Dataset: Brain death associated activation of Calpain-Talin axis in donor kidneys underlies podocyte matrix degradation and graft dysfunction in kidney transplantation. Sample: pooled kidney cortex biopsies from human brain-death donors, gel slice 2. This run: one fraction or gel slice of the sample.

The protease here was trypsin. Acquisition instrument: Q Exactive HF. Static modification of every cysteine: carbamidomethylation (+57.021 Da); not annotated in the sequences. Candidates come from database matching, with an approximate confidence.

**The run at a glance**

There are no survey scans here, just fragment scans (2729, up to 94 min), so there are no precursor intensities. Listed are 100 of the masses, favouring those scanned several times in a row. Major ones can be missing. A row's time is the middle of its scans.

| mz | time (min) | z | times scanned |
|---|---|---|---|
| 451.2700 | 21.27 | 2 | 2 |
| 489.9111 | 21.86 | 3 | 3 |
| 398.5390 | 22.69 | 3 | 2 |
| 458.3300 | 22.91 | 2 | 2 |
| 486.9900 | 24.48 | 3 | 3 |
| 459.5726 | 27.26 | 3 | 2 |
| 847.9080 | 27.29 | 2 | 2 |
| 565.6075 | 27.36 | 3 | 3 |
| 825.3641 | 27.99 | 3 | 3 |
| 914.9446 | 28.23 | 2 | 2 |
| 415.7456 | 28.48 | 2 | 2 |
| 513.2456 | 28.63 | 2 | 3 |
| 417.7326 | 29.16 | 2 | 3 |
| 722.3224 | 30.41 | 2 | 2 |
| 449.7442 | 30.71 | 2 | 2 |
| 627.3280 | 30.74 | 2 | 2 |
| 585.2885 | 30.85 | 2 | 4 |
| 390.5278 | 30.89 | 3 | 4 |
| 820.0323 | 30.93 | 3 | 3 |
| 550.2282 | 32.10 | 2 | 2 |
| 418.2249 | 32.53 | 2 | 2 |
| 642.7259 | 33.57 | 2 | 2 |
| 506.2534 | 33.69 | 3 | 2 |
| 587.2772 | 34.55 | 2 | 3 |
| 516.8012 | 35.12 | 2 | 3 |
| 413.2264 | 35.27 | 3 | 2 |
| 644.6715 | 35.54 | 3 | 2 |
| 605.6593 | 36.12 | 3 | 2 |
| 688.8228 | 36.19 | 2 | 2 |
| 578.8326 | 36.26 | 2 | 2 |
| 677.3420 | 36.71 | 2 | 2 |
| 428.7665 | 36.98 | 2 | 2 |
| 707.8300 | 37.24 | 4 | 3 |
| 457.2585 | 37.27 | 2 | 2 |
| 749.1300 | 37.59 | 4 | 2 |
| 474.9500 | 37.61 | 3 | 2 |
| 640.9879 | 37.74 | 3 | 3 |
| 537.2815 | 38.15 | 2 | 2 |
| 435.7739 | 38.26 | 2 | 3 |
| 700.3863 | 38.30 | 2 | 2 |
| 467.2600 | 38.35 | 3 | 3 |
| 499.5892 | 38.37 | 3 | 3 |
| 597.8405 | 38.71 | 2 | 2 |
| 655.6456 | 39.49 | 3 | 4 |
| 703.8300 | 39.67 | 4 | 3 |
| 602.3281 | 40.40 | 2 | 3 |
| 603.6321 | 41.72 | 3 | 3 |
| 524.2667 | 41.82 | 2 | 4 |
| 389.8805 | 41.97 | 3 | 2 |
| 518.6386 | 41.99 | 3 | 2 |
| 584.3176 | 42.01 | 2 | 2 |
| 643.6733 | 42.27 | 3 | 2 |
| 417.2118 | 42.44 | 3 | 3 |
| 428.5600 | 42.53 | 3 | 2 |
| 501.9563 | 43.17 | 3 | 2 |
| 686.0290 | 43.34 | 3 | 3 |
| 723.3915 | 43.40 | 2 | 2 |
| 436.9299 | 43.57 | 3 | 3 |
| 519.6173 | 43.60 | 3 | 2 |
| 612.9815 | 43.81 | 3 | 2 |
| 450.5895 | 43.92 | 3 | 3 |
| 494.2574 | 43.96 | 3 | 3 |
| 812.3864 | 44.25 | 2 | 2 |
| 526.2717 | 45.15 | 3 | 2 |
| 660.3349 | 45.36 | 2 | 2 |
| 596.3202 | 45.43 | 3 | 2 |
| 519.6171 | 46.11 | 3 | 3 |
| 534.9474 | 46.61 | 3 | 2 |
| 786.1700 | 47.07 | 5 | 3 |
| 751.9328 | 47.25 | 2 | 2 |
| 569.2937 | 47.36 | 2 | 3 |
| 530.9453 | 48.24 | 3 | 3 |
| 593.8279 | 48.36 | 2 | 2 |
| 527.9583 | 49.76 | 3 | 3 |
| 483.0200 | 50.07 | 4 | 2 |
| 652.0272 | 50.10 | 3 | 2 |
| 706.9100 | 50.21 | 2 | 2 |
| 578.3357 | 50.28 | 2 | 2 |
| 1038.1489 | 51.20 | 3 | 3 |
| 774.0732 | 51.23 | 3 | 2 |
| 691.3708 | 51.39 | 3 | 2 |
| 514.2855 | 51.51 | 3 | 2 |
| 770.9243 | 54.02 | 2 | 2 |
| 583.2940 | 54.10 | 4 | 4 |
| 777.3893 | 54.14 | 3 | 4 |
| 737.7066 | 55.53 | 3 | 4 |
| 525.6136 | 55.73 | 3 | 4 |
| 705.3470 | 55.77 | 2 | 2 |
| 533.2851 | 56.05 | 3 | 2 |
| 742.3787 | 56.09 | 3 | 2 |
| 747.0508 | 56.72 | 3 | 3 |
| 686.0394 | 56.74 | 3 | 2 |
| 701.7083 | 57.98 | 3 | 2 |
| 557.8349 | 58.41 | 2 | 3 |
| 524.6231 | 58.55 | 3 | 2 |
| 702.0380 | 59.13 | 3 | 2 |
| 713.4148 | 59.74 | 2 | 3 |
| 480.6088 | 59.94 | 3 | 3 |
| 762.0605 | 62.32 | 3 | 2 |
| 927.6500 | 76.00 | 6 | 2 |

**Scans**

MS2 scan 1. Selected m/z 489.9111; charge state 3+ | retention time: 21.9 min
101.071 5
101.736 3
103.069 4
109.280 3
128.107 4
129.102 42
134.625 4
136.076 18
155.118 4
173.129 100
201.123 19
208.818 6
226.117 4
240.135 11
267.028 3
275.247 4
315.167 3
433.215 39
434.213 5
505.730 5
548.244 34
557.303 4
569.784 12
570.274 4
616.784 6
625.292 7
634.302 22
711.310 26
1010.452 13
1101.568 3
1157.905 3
Fragment matches:
Imm-Y: 136.08
a2: 173.13
b2: 201.12
b6 2+: 315.17
y4: 433.22
y9 2+: 505.73
y5: 548.24
y10 2+: 569.78
y11-H2O 2+: 625.29
y11 2+: 634.30
y6: 711.31
y9: 1010.45
Rank 1: TVEKGNKYDGSNR, almost certain, 99%

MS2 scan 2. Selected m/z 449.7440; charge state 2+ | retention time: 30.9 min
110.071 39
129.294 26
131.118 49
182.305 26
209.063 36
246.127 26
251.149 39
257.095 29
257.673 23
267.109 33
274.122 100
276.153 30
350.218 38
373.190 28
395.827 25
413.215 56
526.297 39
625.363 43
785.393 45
Fragment matches:
Imm-H: 110.07
a2: 246.13
int(LH): 251.15
int(HE): 267.11
b2: 274.12
y2: 276.15
int(VLH): 350.22
b3: 373.19
y3: 413.22
y4: 526.30
y5: 625.36
y6: 785.39
Rank 1: LCVLHEK, almost certain, 99%

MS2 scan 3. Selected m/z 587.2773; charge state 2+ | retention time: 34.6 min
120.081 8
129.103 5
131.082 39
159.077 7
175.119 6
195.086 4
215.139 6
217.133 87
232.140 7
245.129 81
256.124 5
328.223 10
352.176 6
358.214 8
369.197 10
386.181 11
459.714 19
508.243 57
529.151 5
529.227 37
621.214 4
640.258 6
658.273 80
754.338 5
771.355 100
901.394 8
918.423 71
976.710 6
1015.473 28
Fragment matches:
Imm-F: 120.08
a2: 131.08
b2: 159.08
y1: 175.12
int(HG): 195.09
int(PF-CO): 217.13
y2: 232.14
int(PF): 245.13
b3: 256.12
y3-NH3: 352.18
int(PFI): 358.21
y3: 369.20
y6 2+: 386.18
y7 2+: 459.71
y8 2+: 508.24
y4: 529.23
y5-H2O: 640.26
y5: 658.27
y6-NH3: 754.34
y6: 771.36
y7-NH3: 901.39
y7: 918.42
y8: 1015.47
Rank 1: SAPFIECHGR, almost certain, 98%

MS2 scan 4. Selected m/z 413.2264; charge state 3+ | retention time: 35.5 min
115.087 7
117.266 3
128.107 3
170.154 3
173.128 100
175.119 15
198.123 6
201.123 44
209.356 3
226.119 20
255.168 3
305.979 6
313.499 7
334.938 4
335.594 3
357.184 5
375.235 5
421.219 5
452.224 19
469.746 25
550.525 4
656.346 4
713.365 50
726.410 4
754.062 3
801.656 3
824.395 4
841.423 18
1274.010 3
Fragment matches:
a2: 173.13
y1: 175.12
int(PQ-CO): 198.12
b2: 201.12
int(PQ): 226.12
y9 3+: 313.50
y7 2+: 357.18
y3: 375.24
y8 2+: 421.22
y9 2+: 469.75
y6: 656.35
y7: 713.37
y8-NH3: 824.40
y8: 841.42
Rank 1: SIVPQGGSHSLR, almost certain, 99%

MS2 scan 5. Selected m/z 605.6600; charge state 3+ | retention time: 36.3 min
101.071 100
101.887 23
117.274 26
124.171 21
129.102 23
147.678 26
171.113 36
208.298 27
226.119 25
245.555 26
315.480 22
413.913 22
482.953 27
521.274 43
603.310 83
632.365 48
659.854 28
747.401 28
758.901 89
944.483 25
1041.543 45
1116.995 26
Fragment matches:
Imm-Q: 101.07
b2: 171.11
y11 2+: 603.31
y6: 632.37
y12 2+: 659.85
y7: 747.40
y14 2+: 758.90
Rank 1: VAQPTITDNKDGTVTVR, highly likely, 90%

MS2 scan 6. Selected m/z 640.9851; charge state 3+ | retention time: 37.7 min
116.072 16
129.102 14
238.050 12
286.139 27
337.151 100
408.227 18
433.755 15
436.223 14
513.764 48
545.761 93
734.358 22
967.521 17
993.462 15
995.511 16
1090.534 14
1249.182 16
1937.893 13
Fragment matches:
y2-NH3 2+: 116.07
y1-H2O: 129.10
b3-H2O: 337.15
b4-H2O: 436.22
y9-CH4SO 2+: 513.76
y9 2+: 545.76
y12 2+: 734.36
y8: 993.46
y9: 1090.53
Rank 1: EPQVYTLPPSREEM(+15.99)TK, about even, 60%

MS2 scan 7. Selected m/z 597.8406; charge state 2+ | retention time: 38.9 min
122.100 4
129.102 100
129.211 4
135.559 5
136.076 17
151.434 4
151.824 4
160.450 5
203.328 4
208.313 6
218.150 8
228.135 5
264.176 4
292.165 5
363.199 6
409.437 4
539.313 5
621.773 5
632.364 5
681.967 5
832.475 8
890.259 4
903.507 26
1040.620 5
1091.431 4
Fragment matches:
y1-H2O: 129.10
Imm-Y: 136.08
y2: 218.15
b2: 292.17
b3: 363.20
y6: 632.36
y8: 832.48
y9: 903.51
Rank 1: YKASITALEAK, highly likely, 90%

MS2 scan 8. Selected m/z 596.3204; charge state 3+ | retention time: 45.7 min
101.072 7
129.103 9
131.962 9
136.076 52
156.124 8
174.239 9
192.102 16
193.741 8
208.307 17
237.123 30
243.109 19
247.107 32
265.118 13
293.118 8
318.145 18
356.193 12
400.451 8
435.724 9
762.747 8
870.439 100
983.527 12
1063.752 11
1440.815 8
Fragment matches:
Imm-Q: 101.07
Imm-Y: 136.08
a2: 237.12
int(NQ): 243.11
b2-H2O: 247.11
b2: 265.12
b3-H2O: 318.15
int(LNQ): 356.19
y8 2+: 435.72
y8: 870.44
y9: 983.53
Rank 1: YTAILNQIPSHSSSIR, about even, 60%

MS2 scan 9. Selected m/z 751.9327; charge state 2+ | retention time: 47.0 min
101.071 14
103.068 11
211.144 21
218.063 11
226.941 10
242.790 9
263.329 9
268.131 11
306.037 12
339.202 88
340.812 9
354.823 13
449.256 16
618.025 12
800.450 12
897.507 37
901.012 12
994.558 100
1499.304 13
Fragment matches:
Imm-Q: 101.07
int(PLQ): 339.20
y9 2+: 449.26
y8: 800.45
b9: 897.51
y10: 994.56
Rank 1: AVPLQPPPPLTSASK, highly likely, 90%

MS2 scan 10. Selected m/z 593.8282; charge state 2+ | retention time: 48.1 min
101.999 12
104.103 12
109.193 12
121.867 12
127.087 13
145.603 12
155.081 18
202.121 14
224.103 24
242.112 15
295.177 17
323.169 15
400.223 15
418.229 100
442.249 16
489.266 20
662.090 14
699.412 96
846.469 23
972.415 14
Fragment matches:
a2: 127.09
b2: 155.08
b3-H2O: 224.10
b3: 242.11
b4-H2O: 323.17
y4-H2O: 400.22
y4: 418.23
y5: 489.27
y8: 846.47
Rank 1: GPSVFPLAPSSK, almost certain, 99%

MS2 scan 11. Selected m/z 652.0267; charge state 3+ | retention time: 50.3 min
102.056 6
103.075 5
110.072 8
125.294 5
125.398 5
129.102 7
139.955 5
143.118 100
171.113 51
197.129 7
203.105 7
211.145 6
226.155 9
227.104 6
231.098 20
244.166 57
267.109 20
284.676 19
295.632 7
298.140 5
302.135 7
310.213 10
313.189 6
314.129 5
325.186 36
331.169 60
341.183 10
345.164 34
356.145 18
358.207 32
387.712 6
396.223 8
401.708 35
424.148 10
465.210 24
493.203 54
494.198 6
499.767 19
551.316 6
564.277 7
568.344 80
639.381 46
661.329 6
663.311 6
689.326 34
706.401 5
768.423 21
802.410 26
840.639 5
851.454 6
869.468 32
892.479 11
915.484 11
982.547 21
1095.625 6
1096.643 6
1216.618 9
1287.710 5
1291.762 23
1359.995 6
Fragment matches:
Imm-E: 102.06
Imm-H: 110.07
y1-H2O: 129.10
a2: 143.12
b2: 171.11
int(PV): 197.13
int(PL): 211.15
y2-H2O: 226.16
int(PE): 227.10
int(TE): 231.10
y2: 244.17
int(EH): 267.11
y5 2+: 284.68
int(APE): 298.14
int(TEA): 302.14
int(PVL): 310.21
int(PLN): 325.19
y3-NH3: 341.18
int(PEE): 356.15
y3: 358.21
int(APLN): 396.22
int(PEEH): 493.20
y5-NH3: 551.32
y5: 568.34
y6: 639.38
b6: 663.31
int(PEEHPV): 689.33
y13-NH3 2+: 706.40
y7: 768.42
y8-H2O: 851.45
y8: 869.47
y16 2+: 892.48
y9: 982.55
y10: 1095.63
y12: 1291.76
Rank 1: VAPEEHPVLLTEAPLNPK, almost certain, 99%

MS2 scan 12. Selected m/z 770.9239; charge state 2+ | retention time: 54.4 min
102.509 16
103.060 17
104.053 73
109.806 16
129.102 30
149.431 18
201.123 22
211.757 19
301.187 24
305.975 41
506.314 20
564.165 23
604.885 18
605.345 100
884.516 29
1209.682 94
Fragment matches:
Imm-M: 104.05
y1-H2O: 129.10
b2: 201.12
y3: 301.19
y11 2+: 605.35
y8: 884.52
y11: 1209.68
Rank 1: ISMPEVDLNLKGPK, about even, 60%

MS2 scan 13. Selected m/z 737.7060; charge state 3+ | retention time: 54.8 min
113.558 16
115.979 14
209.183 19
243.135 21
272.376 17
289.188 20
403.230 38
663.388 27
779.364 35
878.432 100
Fragment matches:
int(LE): 243.14
y3: 289.19
y4: 403.23
y6: 663.39
b7: 779.36
b8: 878.43
Rank 1: LGEHNIDVLEGNEQFINAAK, highly likely, 90%

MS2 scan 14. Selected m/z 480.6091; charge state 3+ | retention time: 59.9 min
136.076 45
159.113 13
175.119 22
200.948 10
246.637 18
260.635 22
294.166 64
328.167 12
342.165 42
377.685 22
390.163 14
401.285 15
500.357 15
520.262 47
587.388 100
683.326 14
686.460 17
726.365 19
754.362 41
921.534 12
Fragment matches:
Imm-Y: 136.08
y1: 175.12
b4 2+: 260.64
b2: 294.17
b5 2+: 342.17
b6 2+: 377.69
int(PEY): 390.16
y3: 401.29
y4: 500.36
b4: 520.26
y5: 587.39
b5: 683.33
y6: 686.46
a6: 726.37
b6: 754.36
Rank 1: RHPEYAVSVLLR, almost certain, 99%

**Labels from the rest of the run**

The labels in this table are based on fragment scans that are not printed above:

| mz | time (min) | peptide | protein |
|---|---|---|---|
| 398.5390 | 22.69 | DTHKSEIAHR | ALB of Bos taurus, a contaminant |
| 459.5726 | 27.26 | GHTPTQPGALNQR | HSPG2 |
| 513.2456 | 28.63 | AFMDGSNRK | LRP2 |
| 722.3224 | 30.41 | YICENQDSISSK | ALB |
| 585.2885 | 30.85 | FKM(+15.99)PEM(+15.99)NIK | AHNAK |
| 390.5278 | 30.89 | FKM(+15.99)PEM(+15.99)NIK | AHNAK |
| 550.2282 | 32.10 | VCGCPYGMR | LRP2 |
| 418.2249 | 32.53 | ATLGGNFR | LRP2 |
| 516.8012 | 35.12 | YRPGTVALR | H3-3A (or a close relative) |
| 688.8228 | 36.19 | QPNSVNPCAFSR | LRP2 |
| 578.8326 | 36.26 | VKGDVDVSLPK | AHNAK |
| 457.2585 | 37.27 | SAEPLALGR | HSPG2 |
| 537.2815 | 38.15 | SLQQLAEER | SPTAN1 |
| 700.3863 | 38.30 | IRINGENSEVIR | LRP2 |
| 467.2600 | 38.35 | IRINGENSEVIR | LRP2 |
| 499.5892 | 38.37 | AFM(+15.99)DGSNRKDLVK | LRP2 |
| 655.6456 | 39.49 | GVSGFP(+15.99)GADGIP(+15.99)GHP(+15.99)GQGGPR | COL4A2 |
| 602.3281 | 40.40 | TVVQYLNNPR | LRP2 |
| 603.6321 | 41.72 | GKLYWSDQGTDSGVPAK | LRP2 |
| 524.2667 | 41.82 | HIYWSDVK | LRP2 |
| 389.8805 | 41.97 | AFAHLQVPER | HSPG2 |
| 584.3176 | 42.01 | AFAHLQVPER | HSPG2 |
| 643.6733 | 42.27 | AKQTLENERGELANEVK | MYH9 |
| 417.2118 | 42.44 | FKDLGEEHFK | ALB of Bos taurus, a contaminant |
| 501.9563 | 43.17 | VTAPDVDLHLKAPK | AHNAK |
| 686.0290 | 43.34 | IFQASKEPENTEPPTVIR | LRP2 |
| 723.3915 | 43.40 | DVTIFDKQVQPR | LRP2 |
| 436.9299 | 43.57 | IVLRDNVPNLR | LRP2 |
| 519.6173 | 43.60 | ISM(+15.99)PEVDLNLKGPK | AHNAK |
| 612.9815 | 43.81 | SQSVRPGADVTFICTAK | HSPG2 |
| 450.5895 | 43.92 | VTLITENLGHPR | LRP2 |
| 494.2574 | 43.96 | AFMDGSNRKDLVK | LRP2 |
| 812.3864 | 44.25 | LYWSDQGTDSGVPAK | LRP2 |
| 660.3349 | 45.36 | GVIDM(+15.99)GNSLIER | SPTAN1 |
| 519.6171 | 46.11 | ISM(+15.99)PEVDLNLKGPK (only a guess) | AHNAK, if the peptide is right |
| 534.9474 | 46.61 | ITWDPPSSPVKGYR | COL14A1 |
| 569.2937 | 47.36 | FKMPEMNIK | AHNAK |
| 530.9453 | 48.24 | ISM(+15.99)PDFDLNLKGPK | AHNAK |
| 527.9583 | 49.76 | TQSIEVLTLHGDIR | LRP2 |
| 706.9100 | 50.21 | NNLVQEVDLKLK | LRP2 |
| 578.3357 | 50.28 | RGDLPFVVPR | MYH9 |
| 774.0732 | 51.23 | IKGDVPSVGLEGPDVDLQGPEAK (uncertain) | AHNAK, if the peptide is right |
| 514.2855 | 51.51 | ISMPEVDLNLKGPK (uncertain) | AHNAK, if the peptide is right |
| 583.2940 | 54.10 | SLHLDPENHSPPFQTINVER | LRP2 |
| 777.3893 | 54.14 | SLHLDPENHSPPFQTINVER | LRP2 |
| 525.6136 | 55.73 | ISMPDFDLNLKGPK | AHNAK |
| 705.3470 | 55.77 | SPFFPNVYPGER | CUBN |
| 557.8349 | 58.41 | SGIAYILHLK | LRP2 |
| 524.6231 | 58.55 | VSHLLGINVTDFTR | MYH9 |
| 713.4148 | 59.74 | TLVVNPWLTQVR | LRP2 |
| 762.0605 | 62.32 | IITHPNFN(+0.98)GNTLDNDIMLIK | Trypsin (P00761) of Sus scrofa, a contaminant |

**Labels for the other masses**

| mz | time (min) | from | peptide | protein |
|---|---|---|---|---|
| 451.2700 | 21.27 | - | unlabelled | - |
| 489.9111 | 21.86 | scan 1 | TVEKGNKYDGSNR | LRP2 |
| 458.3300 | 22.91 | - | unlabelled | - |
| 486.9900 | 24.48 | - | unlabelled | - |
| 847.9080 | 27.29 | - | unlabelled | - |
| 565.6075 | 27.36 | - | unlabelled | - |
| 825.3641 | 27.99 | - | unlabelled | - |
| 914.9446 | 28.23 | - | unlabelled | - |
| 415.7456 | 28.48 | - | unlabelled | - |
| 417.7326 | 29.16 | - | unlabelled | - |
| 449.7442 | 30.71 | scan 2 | LCVLHEK | ALB |
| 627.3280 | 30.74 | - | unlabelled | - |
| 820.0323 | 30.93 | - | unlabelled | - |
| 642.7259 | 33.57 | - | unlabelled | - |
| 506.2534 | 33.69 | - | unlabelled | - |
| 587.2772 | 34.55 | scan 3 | SAPFIECHGR | COL4A1 (or a close relative) |
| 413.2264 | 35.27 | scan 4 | SIVPQGGSHSLR | HSPG2 |
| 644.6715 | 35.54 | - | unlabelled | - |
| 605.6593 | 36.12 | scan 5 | VAQPTITDNKDGTVTVR | FLNA |
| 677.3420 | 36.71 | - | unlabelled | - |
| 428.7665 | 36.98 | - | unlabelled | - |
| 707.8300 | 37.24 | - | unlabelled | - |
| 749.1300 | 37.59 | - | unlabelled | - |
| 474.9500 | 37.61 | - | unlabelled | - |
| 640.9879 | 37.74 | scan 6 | EPQVYTLPPSREEM(+15.99)TK (uncertain) | IGHG2 (or a close relative), if the peptide is right |
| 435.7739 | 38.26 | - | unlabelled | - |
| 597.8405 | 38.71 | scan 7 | YKASITALEAK | MYH9 |
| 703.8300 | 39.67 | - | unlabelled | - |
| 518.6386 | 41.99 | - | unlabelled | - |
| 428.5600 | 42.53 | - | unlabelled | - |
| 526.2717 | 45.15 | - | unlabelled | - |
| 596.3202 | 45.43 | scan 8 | YTAILNQIPSHSSSIR (uncertain) | COL14A1, if the peptide is right |
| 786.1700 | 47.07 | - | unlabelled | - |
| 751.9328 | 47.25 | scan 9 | AVPLQPPPPLTSASK | LAMA5 |
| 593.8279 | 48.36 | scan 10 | GPSVFPLAPSSK | Immunoglobulin gamma-1 heavy chain (P0DOX5) (or a close relative) |
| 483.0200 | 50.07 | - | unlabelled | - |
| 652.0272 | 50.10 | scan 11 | VAPEEHPVLLTEAPLNPK | ACTG1 (or a close relative) |
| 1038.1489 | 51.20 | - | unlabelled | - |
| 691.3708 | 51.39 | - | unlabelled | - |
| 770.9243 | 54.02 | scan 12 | ISMPEVDLNLKGPK (uncertain) | AHNAK, if the peptide is right |
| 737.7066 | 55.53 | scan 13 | LGEHNIDVLEGNEQFINAAK | Trypsin (P00761) of Sus scrofa, a contaminant |
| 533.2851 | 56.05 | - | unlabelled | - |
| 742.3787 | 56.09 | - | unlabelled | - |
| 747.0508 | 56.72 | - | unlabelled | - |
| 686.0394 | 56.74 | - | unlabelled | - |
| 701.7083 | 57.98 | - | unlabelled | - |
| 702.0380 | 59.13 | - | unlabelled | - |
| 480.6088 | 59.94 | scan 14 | RHPEYAVSVLLR | ALB of Bos taurus, a contaminant |
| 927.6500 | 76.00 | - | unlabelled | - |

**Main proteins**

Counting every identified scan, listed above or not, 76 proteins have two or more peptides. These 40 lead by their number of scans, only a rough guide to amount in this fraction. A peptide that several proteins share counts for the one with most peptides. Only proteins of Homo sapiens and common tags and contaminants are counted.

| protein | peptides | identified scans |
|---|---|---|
| Low-density lipoprotein receptor-related protein 2 (LRP2, P98164) | 111 | 194 |
| Neuroblast differentiation-associated protein AHNAK (AHNAK, Q09666) | 90 | 120 |
| Basement membrane-specific heparan sulfate proteoglycan core protein (HSPG2, P98160) | 60 | 81 |
| Myosin-9 (MYH9, P35579) | 46 | 55 |
| Cubilin (CUBN, O60494) | 37 | 41 |
| Spectrin beta chain, non-erythrocytic 1 (SPTBN1, Q01082) | 38 | 40 |
| Collagen alpha-1(XIV) chain (COL14A1, Q05707) | 28 | 32 |
| Laminin subunit alpha-5 (LAMA5, O15230) | 29 | 30 |
| Plectin (PLEC, Q15149) | 25 | 25 |
| Spectrin alpha chain, non-erythrocytic 1 (SPTAN1, Q13813) | 22 | 25 |
| Filamin-A (FLNA, P21333) | 22 | 23 |
| Keratin, type II cytoskeletal 1 (KRT1, P04264), a common contaminant | 16 | 21 |
| Trypsin (P00761, Sus scrofa), a common contaminant | 5 | 21 |
| E3 ubiquitin-protein ligase UBR4 (UBR4, Q5T4S7) | 17 | 17 |
| NAD(P) transhydrogenase, mitochondrial (NNT, Q13423) | 15 | 17 |
| Albumin (ALB, P02769, Bos taurus), a common contaminant | 10 | 15 |
| Cytoplasmic dynein 1 heavy chain 1 (DYNC1H1, Q14204) | 14 | 14 |
| Myosin-10 (MYH10, P35580) | 13 | 14 |
| Histone H1.4 (H1-4, P10412) | 10 | 14 |
| Filamin-B (FLNB, O75369) | 12 | 12 |
| Albumin (ALB, P02768) | 9 | 11 |
| Solute carrier family 25 member 3 (SLC25A3, Q00325) | 8 | 11 |
| Keratin, type I cytoskeletal 9 (KRT9, P35527), a common contaminant | 9 | 10 |
| ADP/ATP translocase 2 (SLC25A5, P05141) | 9 | 10 |
| Lipopolysaccharide-responsive and beige-like anchor protein (LRBA, P50851) | 9 | 9 |
| Collagen alpha-1(IV) chain (COL4A1, P02462) | 4 | 9 |
| Collagen alpha-3(VI) chain (COL6A3, P12111) | 8 | 8 |
| Collagen alpha-1(XII) chain (COL12A1, Q99715) | 8 | 8 |
| Collagen alpha-1(I) chain (COL1A1, P02452) | 6 | 8 |
| Versican core protein (VCAN, P13611) | 7 | 7 |
| Clathrin heavy chain 1 (CLTC, Q00610) | 7 | 7 |
| Keratin, type II cytoskeletal 2 epidermal (KRT2, P35908), a common contaminant | 7 | 7 |
| Collagen alpha-2(IV) chain (COL4A2, P08572) | 6 | 7 |
| Actin, cytoplasmic 2 (ACTG1, P63261) (or a close relative) | 6 | 6 |
| Collagen alpha-1(XVIII) chain (COL18A1, P39060) | 6 | 6 |
| Histone H2B type 3-B (H2BC26, Q8N257) (or a close relative) | 5 | 6 |
| Immunoglobulin gamma-1 heavy chain (P0DOX5) (or a close relative) | 5 | 6 |
| Keratin, type I cytoskeletal 10 (KRT10, P13645), a common contaminant | 5 | 6 |
| Apolipoprotein B-100 (APOB, P04114) | 5 | 5 |
| Talin-1 (TLN1, Q9Y490) | 5 | 5 |